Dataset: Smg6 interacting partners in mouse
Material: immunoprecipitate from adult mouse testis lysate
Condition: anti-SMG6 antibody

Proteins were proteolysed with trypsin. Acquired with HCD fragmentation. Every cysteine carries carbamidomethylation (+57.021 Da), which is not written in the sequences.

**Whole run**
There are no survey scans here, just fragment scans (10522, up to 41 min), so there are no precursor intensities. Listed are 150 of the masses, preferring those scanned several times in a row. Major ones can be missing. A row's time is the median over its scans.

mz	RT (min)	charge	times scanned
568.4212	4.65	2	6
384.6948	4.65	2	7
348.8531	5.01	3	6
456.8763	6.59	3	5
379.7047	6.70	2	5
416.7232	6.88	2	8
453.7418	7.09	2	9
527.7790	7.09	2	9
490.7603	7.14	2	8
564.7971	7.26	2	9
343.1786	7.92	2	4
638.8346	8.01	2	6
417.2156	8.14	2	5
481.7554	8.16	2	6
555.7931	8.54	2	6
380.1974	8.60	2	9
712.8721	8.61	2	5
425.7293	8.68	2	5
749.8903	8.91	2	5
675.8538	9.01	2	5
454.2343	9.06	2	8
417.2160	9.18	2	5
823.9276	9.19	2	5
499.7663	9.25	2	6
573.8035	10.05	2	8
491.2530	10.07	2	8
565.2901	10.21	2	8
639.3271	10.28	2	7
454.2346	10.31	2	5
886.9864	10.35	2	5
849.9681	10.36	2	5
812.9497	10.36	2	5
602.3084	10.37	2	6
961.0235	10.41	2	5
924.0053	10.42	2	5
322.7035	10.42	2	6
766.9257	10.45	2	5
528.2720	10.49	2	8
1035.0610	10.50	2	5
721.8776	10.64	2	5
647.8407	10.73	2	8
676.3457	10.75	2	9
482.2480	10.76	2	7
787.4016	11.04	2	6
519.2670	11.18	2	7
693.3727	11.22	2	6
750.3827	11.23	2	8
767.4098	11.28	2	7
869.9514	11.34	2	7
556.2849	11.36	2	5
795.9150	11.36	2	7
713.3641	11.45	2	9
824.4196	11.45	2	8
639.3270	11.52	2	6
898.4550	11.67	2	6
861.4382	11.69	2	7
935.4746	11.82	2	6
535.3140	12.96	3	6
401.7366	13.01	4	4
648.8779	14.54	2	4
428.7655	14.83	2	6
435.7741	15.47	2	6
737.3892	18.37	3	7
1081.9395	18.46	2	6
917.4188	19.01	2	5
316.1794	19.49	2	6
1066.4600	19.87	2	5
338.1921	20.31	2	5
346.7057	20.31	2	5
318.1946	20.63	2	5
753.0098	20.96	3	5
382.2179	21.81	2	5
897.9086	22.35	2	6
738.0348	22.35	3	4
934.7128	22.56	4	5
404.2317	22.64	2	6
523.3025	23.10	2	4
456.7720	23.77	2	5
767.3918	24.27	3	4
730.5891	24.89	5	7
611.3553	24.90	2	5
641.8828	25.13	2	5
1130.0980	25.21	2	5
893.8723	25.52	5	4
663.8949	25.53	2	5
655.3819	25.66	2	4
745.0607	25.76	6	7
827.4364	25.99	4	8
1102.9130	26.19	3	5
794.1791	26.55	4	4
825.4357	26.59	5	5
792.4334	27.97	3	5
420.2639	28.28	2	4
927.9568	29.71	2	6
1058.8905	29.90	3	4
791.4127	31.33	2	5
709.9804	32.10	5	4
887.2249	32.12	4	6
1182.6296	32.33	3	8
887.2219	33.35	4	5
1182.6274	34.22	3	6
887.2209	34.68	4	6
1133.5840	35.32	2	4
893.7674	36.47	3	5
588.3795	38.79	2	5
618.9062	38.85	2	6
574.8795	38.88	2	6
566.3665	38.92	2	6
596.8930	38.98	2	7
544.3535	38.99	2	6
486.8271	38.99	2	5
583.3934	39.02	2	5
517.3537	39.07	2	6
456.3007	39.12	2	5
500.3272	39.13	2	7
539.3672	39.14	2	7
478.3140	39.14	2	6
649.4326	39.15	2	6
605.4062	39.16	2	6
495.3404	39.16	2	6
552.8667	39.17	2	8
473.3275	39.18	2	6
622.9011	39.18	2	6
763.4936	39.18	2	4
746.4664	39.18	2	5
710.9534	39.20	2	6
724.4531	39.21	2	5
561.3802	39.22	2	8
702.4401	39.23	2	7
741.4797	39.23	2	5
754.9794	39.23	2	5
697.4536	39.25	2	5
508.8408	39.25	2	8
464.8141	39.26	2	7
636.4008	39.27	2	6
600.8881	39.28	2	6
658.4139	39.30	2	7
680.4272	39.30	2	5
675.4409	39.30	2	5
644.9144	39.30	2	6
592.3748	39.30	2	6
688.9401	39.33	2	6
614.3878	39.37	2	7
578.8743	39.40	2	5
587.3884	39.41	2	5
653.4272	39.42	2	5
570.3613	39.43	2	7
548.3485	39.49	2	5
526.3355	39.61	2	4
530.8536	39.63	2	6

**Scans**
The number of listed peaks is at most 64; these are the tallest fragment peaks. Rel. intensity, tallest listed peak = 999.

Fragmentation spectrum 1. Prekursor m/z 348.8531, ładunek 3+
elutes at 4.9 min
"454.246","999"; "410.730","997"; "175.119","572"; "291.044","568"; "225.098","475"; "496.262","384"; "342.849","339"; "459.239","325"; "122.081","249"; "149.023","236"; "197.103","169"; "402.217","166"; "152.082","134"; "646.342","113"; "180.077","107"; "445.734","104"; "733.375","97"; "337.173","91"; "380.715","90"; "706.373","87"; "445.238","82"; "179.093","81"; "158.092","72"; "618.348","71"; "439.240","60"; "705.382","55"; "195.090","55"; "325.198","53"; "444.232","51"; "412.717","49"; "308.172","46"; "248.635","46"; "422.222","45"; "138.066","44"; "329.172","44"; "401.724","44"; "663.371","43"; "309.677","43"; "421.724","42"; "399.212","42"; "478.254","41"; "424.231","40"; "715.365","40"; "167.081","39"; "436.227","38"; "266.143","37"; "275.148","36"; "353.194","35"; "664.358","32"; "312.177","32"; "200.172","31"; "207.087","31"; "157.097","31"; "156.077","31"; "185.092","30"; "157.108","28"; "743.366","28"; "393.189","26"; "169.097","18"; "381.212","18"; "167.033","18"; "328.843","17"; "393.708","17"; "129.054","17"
Marked peaks:
454.246 y8++
410.730 y7++
175.119 y1+
225.098 b2+
496.262 y4+
342.849 precursor-H2O+++
197.103 a2+
402.217 y7-NH3++
646.342 b6+
445.734 y8-NH3++
733.375 b7+
706.373 y6-NH3+
445.238 y8-H2O++
158.092 y1-NH3+
618.348 a6+
705.382 a7+
325.198 int. PAR
248.635 y4++
401.724 y7-H2O++
399.212 y3+
478.254 y4-H2O+
715.365 b7-H2O+
167.081 int. SP-H2O
266.143 b5-H2O++
275.148 b5++
312.177 y2+
207.087 b2-H2O+
157.097 int. SP-CO
185.092 int. SP
157.108 y1-H2O+
393.189 b4+
169.097 int. PA
Best candidate: HSPARPSHR
Estimated probability: 99%
Protein: Nuclear transition protein 2 (Tnp2, P11378)

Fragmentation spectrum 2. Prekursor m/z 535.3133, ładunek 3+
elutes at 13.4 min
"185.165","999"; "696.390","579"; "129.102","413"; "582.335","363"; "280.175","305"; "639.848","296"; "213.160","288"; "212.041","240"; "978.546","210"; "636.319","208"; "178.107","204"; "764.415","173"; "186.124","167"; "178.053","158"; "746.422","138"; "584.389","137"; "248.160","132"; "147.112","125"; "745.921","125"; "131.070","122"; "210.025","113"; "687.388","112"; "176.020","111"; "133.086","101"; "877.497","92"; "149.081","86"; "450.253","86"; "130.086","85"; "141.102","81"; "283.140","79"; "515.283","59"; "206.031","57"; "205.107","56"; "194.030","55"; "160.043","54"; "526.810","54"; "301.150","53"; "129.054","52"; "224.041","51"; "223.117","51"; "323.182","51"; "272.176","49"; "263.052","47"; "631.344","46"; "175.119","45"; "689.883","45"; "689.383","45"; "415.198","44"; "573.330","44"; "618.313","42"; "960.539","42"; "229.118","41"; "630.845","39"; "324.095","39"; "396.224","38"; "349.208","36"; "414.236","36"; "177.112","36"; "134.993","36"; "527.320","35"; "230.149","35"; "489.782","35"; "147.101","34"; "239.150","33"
Marked peaks:
185.165 a2+
696.390 y13++
129.102 y1-H2O+
582.335 y11++
639.848 y12++
213.160 b2+
978.546 y9+
636.319 y6+
764.415 y7+
186.124 int. GK
746.422 y14++ isotope
248.160 y2+
147.112 y1+
745.921 y14++
687.388 y13-H2O++
877.497 y8+
450.253 y4+
130.086 y1-NH3+
301.150 int. N(+0.98)GK
631.344 y12-H2O++ isotope
573.330 y11-H2O++
618.313 y6-H2O+
960.539 y9-H2O+
229.118 int. IN(+0.98)
630.845 y12-H2O++
349.208 y3+
414.236 int. IN(+0.98)GK
230.149 y2-H2O+
Best candidate: LVIN(+0.98)GKTLKGETTTK
Estimated probability: 99%
Protein: Immunoglobulin G-binding protein G (spg, P06654, Streptococcus sp.), a common contaminant

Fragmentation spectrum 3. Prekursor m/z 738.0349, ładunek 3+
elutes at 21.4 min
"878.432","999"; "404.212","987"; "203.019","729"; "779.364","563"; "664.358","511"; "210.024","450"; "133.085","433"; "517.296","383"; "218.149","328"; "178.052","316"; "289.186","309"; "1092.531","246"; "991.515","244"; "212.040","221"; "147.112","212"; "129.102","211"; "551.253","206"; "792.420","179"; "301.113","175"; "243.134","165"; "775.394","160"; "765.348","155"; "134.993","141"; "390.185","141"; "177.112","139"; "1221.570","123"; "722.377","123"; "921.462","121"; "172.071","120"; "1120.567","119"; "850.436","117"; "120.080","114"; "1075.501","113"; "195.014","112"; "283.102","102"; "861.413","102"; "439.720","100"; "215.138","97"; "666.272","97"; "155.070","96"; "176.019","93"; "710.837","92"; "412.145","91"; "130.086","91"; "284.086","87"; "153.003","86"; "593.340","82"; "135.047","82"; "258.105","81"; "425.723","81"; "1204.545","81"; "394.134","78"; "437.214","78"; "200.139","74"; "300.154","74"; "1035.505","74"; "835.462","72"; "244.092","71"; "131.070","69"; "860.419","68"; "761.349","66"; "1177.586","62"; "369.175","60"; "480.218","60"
Marked peaks:
878.432 b8+
404.212 y4+
779.364 b7+
664.358 y6+
517.296 y5+
218.149 y2+
289.186 y3+
1092.531 y10+
991.515 b9+
147.112 y1+
129.102 y1-H2O+
551.253 b5+
792.420 y7+
301.113 int. EGN
243.134 int. LE
775.394 y7-NH3+
390.185 b7++
1221.570 y11+
921.462 y8+
172.071 int. GN
1120.567 b10+
850.436 a8+
120.080 immonium F
1075.501 y10-NH3+
283.102 int. EGN-H2O
861.413 b8-NH3+
439.720 b8++
215.138 int. LE-CO
710.837 b13++
130.086 y1-NH3+
258.105 int. EQ
1204.545 y11-NH3+
437.214 b4+
200.139 y2-H2O+
300.154 b3+
1035.505 y9+
244.092 int. NE
860.419 b8-H2O+
761.349 b7-H2O+
1177.586 b11+
480.218 int. HNID
Best candidate: LGEHNIDVLEGNEQFIN(+0.98)AAK
Estimated probability: 99%
Protein: Trypsin (P00761, Sus scrofa), a common contaminant

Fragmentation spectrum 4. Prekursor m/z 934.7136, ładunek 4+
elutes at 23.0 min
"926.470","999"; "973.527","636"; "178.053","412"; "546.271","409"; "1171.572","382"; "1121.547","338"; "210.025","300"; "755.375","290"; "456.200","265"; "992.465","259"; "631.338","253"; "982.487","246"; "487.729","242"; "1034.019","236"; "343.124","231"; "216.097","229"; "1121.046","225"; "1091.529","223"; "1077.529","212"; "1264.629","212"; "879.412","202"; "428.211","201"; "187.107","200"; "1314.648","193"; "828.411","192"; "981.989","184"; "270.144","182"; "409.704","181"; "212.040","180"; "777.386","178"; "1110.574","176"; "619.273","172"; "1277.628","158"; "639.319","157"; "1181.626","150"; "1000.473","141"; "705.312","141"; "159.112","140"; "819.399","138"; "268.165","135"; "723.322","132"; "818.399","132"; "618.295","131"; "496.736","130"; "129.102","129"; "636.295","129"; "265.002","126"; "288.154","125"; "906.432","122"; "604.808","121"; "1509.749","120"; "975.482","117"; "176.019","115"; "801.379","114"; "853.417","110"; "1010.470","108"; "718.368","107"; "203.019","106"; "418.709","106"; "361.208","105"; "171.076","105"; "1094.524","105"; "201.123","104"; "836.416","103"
Marked peaks:
926.470 y17++
973.527 y9+
1171.572 y22++
1121.547 y21++ isotope
992.465 b10-H2O+
982.487 a10+
1034.019 y19++
343.124 b4-NH3+
216.097 b2+
1121.046 y21++
1091.529 b11-H2O+
1077.529 y20++
1264.629 y24++
187.107 int. SV
828.411 y15++
981.989 y18-NH3++
270.144 int. PAT
1110.574 y10+
619.273 b6-NH3+
1277.628 b13-H2O+
1181.626 y11+
705.312 b7-H2O+
159.112 int. SV-CO
819.399 b8-H2O+ isotope
723.322 b7+
818.399 b8-H2O+
618.295 b6-H2O+
129.102 y1-H2O+
636.295 b6+
288.154 int. SLS
1010.470 b10+
361.208 y3+
201.123 int. SL
836.416 b8+
Best candidate: QSSGLYSLSSVVSVTSSSQPVTCNVAHPATNTKVDK
Estimated probability: 90%

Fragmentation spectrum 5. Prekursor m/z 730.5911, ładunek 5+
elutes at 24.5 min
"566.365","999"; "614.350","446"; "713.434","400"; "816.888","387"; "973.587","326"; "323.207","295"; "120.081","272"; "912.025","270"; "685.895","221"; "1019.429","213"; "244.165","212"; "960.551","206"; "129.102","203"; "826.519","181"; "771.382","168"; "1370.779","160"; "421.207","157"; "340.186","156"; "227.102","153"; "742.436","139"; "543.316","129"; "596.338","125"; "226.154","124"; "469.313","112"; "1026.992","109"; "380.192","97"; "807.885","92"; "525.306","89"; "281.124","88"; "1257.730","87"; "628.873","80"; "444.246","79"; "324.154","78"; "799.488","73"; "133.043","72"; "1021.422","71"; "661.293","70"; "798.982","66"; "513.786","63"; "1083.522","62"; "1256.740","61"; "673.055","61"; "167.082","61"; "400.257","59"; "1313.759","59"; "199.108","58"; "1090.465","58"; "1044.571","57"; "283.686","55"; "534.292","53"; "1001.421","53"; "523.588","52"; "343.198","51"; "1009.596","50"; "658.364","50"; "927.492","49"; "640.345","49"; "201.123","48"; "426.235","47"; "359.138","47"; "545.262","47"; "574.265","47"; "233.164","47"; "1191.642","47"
Marked peaks:
566.365 y5+
614.350 b6+
713.434 y6+
816.888 b15++
973.587 y8+
323.207 int. PPK
120.081 immonium F
912.025 y17++
685.895 y13++
244.165 y2+
960.551 y18++
129.102 y1-H2O+
826.519 y7+
1370.779 y13+
421.207 int. PPPE
340.186 int. PEL
227.102 int. PE
742.436 y14++
543.316 b5+
596.338 b6-H2O+
226.154 y2-H2O+
469.313 y4+
1026.992 b19++
807.885 b15-H2O++
525.306 b5-H2O+
628.873 y11++
444.246 b4+
324.154 int. PPE
799.488 y15++ isotope
133.043 immonium C(cam)
661.293 int. PSTCSK
798.982 y15++
1083.522 b20++
1256.740 y11+
673.055 y19+++
400.257 int. KTVA
1313.759 y12+
199.108 int. PT
283.686 y5++
534.292 int. PPPEL
343.198 b3+
201.123 int. TV
426.235 b4-H2O+
359.138 int. PTC
Best candidate: VDKTVAPSTCSKPTCPPPELLGGPSVFIFPPKPK
Estimated probability: 99%

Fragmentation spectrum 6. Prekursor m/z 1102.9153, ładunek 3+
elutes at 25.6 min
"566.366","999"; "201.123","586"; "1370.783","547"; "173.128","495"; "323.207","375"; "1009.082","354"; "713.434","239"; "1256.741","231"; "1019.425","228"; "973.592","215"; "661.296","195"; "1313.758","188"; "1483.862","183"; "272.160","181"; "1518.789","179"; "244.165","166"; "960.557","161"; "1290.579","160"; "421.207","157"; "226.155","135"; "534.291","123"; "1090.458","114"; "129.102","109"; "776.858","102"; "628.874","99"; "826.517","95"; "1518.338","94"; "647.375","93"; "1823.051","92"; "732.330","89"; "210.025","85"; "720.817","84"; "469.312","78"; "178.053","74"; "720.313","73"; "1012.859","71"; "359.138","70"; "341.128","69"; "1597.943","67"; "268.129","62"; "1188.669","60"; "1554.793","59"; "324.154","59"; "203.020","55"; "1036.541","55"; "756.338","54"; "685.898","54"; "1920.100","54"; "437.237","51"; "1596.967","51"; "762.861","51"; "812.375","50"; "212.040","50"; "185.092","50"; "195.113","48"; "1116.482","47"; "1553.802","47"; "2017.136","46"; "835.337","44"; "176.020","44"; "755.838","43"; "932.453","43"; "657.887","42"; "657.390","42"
Relative to scan 5, the neutral mass is about 342.20 Da lighter. Shared peaks include scan 5's y7+, y8+, y11+, y11++, y12+, y13+, y13++ and y18++. Moved by the same mass: that scan's b5+ to 201.123 (b2+ here), b6+ to 272.160 (b3+ here).
Marked peaks:
566.366 y5+
201.123 b2+
1370.783 y13+
173.128 a2+
323.207 int. PPK
1009.082 y19++
713.434 y6+
1256.741 y11+
973.592 y8+
661.296 int. PSTCSK
1313.758 y12+
1483.862 y14+
272.160 b3+
244.165 y2+
960.557 y18++
1290.579 b12+
421.207 int. PPPE
226.155 y2-H2O+
534.291 int. PPPEL
129.102 y1-H2O+
628.874 y11++
826.517 y7+
647.375 int. PPPELL
1823.051 y17+
469.312 y4+
359.138 int. PTC
341.128 int. PTC-H2O
324.154 int. PPE
685.898 y13++
1920.100 y18+
437.237 int. PPEL
1596.967 y15+
185.092 int. PS
195.113 int. PP
1553.802 y29++
2017.136 y19+
932.453 b9+
657.887 y12++ isotope
657.390 y12++
Best candidate: TVAPSTCSKPTCPPPELLGGPSVFIFPPKPK
Estimated probability: 99%

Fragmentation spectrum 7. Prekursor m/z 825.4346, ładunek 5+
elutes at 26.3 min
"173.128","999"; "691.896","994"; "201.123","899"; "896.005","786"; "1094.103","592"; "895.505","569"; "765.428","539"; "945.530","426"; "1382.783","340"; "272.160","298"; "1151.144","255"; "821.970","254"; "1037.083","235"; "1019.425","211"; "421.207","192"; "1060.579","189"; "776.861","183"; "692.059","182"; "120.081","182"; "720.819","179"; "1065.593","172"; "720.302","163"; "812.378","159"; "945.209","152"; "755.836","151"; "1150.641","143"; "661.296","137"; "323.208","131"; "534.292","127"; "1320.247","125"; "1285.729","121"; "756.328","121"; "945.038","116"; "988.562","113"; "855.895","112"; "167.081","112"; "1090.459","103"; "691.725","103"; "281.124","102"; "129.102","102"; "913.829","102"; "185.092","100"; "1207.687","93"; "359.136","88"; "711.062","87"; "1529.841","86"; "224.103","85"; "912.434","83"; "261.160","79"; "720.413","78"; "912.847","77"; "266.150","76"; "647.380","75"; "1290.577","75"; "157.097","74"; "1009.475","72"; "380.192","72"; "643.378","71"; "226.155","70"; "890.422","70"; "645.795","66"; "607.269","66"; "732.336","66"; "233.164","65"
Compared with scan 6, the neutral mass is about 816.41 Da heavier. Recurring here: scan 6's b2+, b3+ and b12+. Shifted by that mass, divided by the ion's charge: that scan's y2+ to 1060.579 (y9+ here), y4+ to 1285.729 (y11+ here), y5+ to 1382.783 (y12+ here), y6+ to 1529.841 (y13+ here), y11++ to 1037.083 (y18++ here).
Marked peaks:
173.128 a2+
691.896 y12++
201.123 b2+
896.005 y15++ isotope
1094.103 y20++
895.505 y15++
765.428 y13++
1382.783 y12+
272.160 b3+
1151.144 y21++ isotope
821.970 y14++
1037.083 y18++
421.207 int. PPPE
1060.579 y9+
692.059 y18+++ isotope
120.081 immonium F
1065.593 y19++
1150.641 y21++
661.296 int. PSTCSK
323.208 int. PPK
534.292 int. PPPEL
1320.247 y24++
1285.729 y11+
945.038 y16++
988.562 y17++
855.895 b16++
167.081 int. PS-H2O
691.725 y18+++
185.092 int. PS
359.136 int. PTC
1529.841 y13+
912.434 b17++
261.160 int. FI
720.413 y6+
912.847 y25+++
647.380 int. PPPELL
1290.577 b12+
157.097 int. PS-CO
226.155 int. KP
645.795 b12++
233.164 int. FI-CO
Best candidate: TVAPSTCSKPTCPPPELLGGPSVFIFPPKPKDTLMISR
Estimated probability: 99%

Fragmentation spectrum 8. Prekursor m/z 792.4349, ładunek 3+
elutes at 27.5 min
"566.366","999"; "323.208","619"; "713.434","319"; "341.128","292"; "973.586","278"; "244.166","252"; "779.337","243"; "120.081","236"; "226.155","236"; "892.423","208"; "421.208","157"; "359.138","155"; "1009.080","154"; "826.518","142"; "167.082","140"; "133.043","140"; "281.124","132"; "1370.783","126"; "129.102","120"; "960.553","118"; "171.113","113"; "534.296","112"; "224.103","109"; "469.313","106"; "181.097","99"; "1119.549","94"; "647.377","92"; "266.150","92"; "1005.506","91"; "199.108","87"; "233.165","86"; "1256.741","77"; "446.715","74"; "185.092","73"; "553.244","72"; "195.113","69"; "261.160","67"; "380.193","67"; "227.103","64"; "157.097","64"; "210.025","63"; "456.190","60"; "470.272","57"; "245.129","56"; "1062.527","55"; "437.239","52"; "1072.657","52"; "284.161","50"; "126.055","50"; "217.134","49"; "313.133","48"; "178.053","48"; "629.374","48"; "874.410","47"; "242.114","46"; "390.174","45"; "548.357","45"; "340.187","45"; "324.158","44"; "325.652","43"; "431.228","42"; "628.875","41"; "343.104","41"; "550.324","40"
Against scan 6, this peptide measures about 931.44 Da lighter. Shared peaks include scan 6's y6+, y7+, y8+, y11+, y11++, y13+, y18++ and y19++. Moved by the same mass: that scan's b12+ to 359.138 (b3+ here).
Marked peaks:
566.366 y5+
323.208 int. PPK
713.434 y6+
341.128 b3-H2O+
973.586 y8+
244.166 y2+
779.337 b7+
120.081 immonium F
226.155 y2-H2O+
892.423 b8+
421.208 int. PPPE
359.138 b3+
1009.080 y19++
826.518 y7+
167.082 int. PS-H2O
133.043 immonium C(cam)
1370.783 y13+
129.102 y1-H2O+
960.553 y18++
171.113 a2+
224.103 int. GPS-H2O
469.313 y4+
181.097 b2-H2O+
1119.549 b11+
647.377 int. PPPELL
266.150 int. PSV-H2O
1005.506 b9+
199.108 b2+
233.165 int. FI-CO
1256.741 y11+
185.092 int. PS
553.244 b5+
195.113 int. PP
261.160 int. FI
227.103 int. PE
157.097 int. PS-CO
456.190 b4+
245.129 int. FP
1062.527 b10+
437.239 int. PPEL
1072.657 y9+
284.161 int. PSV
217.134 int. FP-CO
629.374 y11++ isotope
874.410 b8-H2O+
242.114 int. GPS
340.187 int. PEL
324.158 int. PPE
431.228 int. PSVF
628.875 y11++
550.324 int. PPELL
Best candidate: PTCPPPELLGGPSVFIFPPKPK
Estimated probability: 99%

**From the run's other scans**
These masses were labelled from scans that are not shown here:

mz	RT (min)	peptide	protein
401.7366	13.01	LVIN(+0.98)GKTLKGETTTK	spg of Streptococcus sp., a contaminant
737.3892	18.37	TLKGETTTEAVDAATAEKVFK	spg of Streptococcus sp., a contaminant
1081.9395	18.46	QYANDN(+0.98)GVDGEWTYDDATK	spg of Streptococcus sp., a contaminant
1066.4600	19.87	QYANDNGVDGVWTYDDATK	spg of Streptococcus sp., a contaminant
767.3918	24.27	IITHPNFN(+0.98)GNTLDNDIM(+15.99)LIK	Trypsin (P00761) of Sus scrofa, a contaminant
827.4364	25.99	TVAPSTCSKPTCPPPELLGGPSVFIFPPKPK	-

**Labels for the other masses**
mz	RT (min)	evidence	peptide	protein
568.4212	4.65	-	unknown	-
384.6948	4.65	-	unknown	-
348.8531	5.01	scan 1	HSPARPSHR	Tnp2
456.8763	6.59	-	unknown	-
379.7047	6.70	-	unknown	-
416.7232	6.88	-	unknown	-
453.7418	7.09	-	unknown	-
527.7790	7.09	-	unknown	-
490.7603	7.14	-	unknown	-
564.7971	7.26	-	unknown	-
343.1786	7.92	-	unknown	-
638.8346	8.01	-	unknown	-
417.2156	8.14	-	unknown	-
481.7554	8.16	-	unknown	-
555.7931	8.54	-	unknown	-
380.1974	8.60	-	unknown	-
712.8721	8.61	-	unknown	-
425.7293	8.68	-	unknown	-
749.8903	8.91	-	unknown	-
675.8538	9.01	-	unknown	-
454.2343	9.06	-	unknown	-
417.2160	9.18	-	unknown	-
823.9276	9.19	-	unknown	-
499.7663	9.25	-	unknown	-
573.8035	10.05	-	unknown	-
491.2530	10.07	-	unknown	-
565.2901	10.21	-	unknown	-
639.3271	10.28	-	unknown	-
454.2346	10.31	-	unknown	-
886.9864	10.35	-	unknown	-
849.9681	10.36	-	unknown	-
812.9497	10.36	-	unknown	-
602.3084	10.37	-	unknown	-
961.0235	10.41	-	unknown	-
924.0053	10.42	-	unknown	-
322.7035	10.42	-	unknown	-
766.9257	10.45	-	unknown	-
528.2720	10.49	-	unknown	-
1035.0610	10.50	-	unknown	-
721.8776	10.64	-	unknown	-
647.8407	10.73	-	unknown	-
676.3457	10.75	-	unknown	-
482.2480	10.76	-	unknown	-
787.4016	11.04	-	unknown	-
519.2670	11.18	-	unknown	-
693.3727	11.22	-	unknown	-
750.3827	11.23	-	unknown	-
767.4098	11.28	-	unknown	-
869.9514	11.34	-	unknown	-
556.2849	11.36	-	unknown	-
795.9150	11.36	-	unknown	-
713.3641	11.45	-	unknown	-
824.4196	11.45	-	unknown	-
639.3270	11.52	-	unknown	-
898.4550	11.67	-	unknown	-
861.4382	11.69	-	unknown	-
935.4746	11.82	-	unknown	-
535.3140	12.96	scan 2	LVIN(+0.98)GKTLKGETTTK	spg of Streptococcus sp., a contaminant
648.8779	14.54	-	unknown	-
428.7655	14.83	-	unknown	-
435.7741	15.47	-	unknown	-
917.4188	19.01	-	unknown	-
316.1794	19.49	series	probably a PEG-type polymer or detergent, in a series 44.026 Da apart in neutral mass	-
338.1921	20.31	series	probably a PEG-type polymer or detergent, in a series 44.026 Da apart in neutral mass	-
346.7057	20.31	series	probably a PEG-type polymer or detergent, in a series 44.026 Da apart in neutral mass	-
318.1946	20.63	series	probably a PEG-type polymer or detergent, in a series 44.026 Da apart in neutral mass	-
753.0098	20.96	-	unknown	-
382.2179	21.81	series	probably a PEG-type polymer or detergent, in a series 44.026 Da apart in neutral mass	-
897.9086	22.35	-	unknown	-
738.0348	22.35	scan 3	LGEHNIDVLEGNEQFIN(+0.98)AAK	Trypsin (P00761) of Sus scrofa, a contaminant
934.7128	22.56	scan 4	QSSGLYSLSSVVSVTSSSQPVTCNVAHPATNTKVDK	-
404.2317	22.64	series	probably a PEG-type polymer or detergent, in a series 44.026 Da apart in neutral mass	-
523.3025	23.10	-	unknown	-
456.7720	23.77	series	probably a PEG-type polymer or detergent, in a series 44.026 Da apart in neutral mass	-
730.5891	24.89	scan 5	VDKTVAPSTCSKPTCPPPELLGGPSVFIFPPKPK	-
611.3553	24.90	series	probably a PEG-type polymer or detergent, in a series 44.026 Da apart in neutral mass	-
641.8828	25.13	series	probably a PEG-type polymer or detergent, in a series 44.026 Da apart in neutral mass	-
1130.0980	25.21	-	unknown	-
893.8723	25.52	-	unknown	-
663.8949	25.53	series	probably a PEG-type polymer or detergent, in a series 44.026 Da apart in neutral mass	-
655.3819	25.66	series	probably a PEG-type polymer or detergent, in a series 44.026 Da apart in neutral mass	-
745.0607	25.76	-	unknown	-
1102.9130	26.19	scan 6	TVAPSTCSKPTCPPPELLGGPSVFIFPPKPK	-
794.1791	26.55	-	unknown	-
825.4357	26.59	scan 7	TVAPSTCSKPTCPPPELLGGPSVFIFPPKPKDTLMISR	-
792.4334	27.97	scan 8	PTCPPPELLGGPSVFIFPPKPK	-
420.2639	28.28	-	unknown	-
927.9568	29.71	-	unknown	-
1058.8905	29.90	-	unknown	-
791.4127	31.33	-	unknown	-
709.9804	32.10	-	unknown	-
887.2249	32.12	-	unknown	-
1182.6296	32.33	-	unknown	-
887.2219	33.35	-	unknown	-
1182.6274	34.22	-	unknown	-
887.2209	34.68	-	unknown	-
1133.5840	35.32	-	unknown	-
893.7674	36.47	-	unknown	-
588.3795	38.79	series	probably a PEG-type polymer or detergent, in a series 44.026 Da apart in neutral mass	-
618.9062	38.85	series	probably a PEG-type polymer or detergent, in a series 44.026 Da apart in neutral mass	-
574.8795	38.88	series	probably a PEG-type polymer or detergent, in a series 44.026 Da apart in neutral mass	-
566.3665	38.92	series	probably a PEG-type polymer or detergent, in a series 44.026 Da apart in neutral mass	-
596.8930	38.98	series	probably a PEG-type polymer or detergent, in a series 44.026 Da apart in neutral mass	-
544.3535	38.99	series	probably a PEG-type polymer or detergent, in a series 44.026 Da apart in neutral mass	-
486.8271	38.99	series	probably a PEG-type polymer or detergent, in a series 44.026 Da apart in neutral mass	-
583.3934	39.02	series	probably a PEG-type polymer or detergent, in a series 44.026 Da apart in neutral mass	-
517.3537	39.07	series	probably a PEG-type polymer or detergent, in a series 44.026 Da apart in neutral mass	-
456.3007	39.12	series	probably a PEG-type polymer or detergent, in a series 44.026 Da apart in neutral mass	-
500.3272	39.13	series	probably a PEG-type polymer or detergent, in a series 44.026 Da apart in neutral mass	-
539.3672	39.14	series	probably a PEG-type polymer or detergent, in a series 44.026 Da apart in neutral mass	-
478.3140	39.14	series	probably a PEG-type polymer or detergent, in a series 44.026 Da apart in neutral mass	-
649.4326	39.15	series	probably a PEG-type polymer or detergent, in a series 44.026 Da apart in neutral mass	-
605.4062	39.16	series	probably a PEG-type polymer or detergent, in a series 44.026 Da apart in neutral mass	-
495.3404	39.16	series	probably a PEG-type polymer or detergent, in a series 44.026 Da apart in neutral mass	-
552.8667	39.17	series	probably a PEG-type polymer or detergent, in a series 44.026 Da apart in neutral mass	-
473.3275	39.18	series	probably a PEG-type polymer or detergent, in a series 44.026 Da apart in neutral mass	-
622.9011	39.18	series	probably a PEG-type polymer or detergent, in a series 44.026 Da apart in neutral mass	-
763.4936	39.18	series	probably a PEG-type polymer or detergent, in a series 44.026 Da apart in neutral mass	-
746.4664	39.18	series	probably a PEG-type polymer or detergent, in a series 44.026 Da apart in neutral mass	-
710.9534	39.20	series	probably a PEG-type polymer or detergent, in a series 44.026 Da apart in neutral mass	-
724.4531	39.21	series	probably a PEG-type polymer or detergent, in a series 44.026 Da apart in neutral mass	-
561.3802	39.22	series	probably a PEG-type polymer or detergent, in a series 44.026 Da apart in neutral mass	-
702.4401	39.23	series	probably a PEG-type polymer or detergent, in a series 44.026 Da apart in neutral mass	-
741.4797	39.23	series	probably a PEG-type polymer or detergent, in a series 44.026 Da apart in neutral mass	-
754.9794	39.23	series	probably a PEG-type polymer or detergent, in a series 44.026 Da apart in neutral mass	-
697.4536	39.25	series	probably a PEG-type polymer or detergent, in a series 44.026 Da apart in neutral mass	-
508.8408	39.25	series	probably a PEG-type polymer or detergent, in a series 44.026 Da apart in neutral mass	-
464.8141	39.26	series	probably a PEG-type polymer or detergent, in a series 44.026 Da apart in neutral mass	-
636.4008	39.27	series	probably a PEG-type polymer or detergent, in a series 44.026 Da apart in neutral mass	-
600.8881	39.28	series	probably a PEG-type polymer or detergent, in a series 44.026 Da apart in neutral mass	-
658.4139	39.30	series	probably a PEG-type polymer or detergent, in a series 44.026 Da apart in neutral mass	-
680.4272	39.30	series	probably a PEG-type polymer or detergent, in a series 44.026 Da apart in neutral mass	-
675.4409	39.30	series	probably a PEG-type polymer or detergent, in a series 44.026 Da apart in neutral mass	-
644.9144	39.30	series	probably a PEG-type polymer or detergent, in a series 44.026 Da apart in neutral mass	-
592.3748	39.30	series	probably a PEG-type polymer or detergent, in a series 44.026 Da apart in neutral mass	-
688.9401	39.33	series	probably a PEG-type polymer or detergent, in a series 44.026 Da apart in neutral mass	-
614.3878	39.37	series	probably a PEG-type polymer or detergent, in a series 44.026 Da apart in neutral mass	-
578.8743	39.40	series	probably a PEG-type polymer or detergent, in a series 44.026 Da apart in neutral mass	-
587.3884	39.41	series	probably a PEG-type polymer or detergent, in a series 44.026 Da apart in neutral mass	-
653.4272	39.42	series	probably a PEG-type polymer or detergent, in a series 44.026 Da apart in neutral mass	-
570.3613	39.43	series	probably a PEG-type polymer or detergent, in a series 44.026 Da apart in neutral mass	-
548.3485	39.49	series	probably a PEG-type polymer or detergent, in a series 44.026 Da apart in neutral mass	-
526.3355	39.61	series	probably a PEG-type polymer or detergent, in a series 44.026 Da apart in neutral mass	-
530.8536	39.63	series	probably a PEG-type polymer or detergent, in a series 44.026 Da apart in neutral mass	-

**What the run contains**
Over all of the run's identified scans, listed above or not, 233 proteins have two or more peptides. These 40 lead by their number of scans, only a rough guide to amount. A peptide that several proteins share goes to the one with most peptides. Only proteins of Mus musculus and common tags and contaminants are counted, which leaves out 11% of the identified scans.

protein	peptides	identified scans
Immunoglobulin G-binding protein G (spg, P06654, Streptococcus sp.), a common contaminant	40	175
Trypsin (P00761, Sus scrofa), a common contaminant	14	164
Telomerase-binding protein EST1A (Smg6, P61406)	77	124
Polyadenylate-binding protein 1 (Pabpc1, P29341)	34	52
Y-box-binding protein 2 (Ybx2, Q9Z2C8)	25	52
Nucleophosmin (Npm1, Q61937)	20	52
Myosin-11 (Myh11, O08638)	39	50
Heat shock-related 70 kDa protein 2 (Hspa2, P17156)	31	50
Ig gamma-1 chain C region, membrane-bound form (Ighg1, P01869)	15	46
Protein PRRC2A (Prrc2a, Q7TSC1)	33	42
Large ribosomal subunit protein uL4 (Rpl4, Q9D8E6)	23	35
Keratin, type II cytoskeletal 1 (KRT1, P04264, Homo sapiens), a common contaminant	22	34
Piwi-like protein 1 (Piwil1, Q9JMB7)	27	32
RNA-binding protein FXR1 (Fxr1, Q61584)	20	32
Albumin (ALB, P02769, Bos taurus), a common contaminant	22	30
Zinc finger protein with KRAB and SCAN domains 3 (Zkscan3, Q91VW9)	18	30
Actin, cytoplasmic 2 (Actg1, P63260)	18	29
La-related protein 7 (Larp7, Q05CL8)	19	28
Progranulin (Grn, P28798)	14	26
Y-box-binding protein 3 (Ybx3, Q9JKB3)	15	25
Tubulin beta-4B chain (Tubb4b, P68372)	14	23
Keratin, type I cytoskeletal 10 (KRT10, P13645, Homo sapiens), a common contaminant	13	23
Large ribosomal subunit protein uL3 (Rpl3, P27659)	19	21
Small ribosomal subunit protein eS1 (Rps3a, P97351)	16	21
Heterogeneous nuclear ribonucleoprotein M (Hnrnpm, Q9D0E1)	15	21
Elongation factor 1-alpha 1 (Eef1a1, P10126)	14	20
Protein CASC3 (Casc3, Q8K3W3)	12	20
Small ribosomal subunit protein eS6 (Rps6, P62754)	9	20
40S ribosomal protein S4 (Rps4l, Q3V1Z5)	12	19
Histone H1.1 (H1-1, P43275)	11	17
Histone H1t (H1-6, Q07133)	9	17
Regulator of nonsense transcripts 1 (Upf1, Q9EPU0)	15	16
Heat shock cognate 71 kDa protein (Hspa8, P63017)	14	16
Tubulin alpha-1A chain (Tuba1a, P68369) (or a close relative)	14	16
Myosin-9 (Myh9, Q8VDD5)	14	16
Large ribosomal subunit protein eL19 (Rpl19, P84099)	12	16
Large ribosomal subunit protein eL20 (Rpl18a, P62717)	11	16
Large ribosomal subunit protein uL24 (Rpl26, P61255)	11	16
Small ribosomal subunit protein eS8 (Rps8, P62242)	12	15
Vimentin (Vim, P20152)	12	15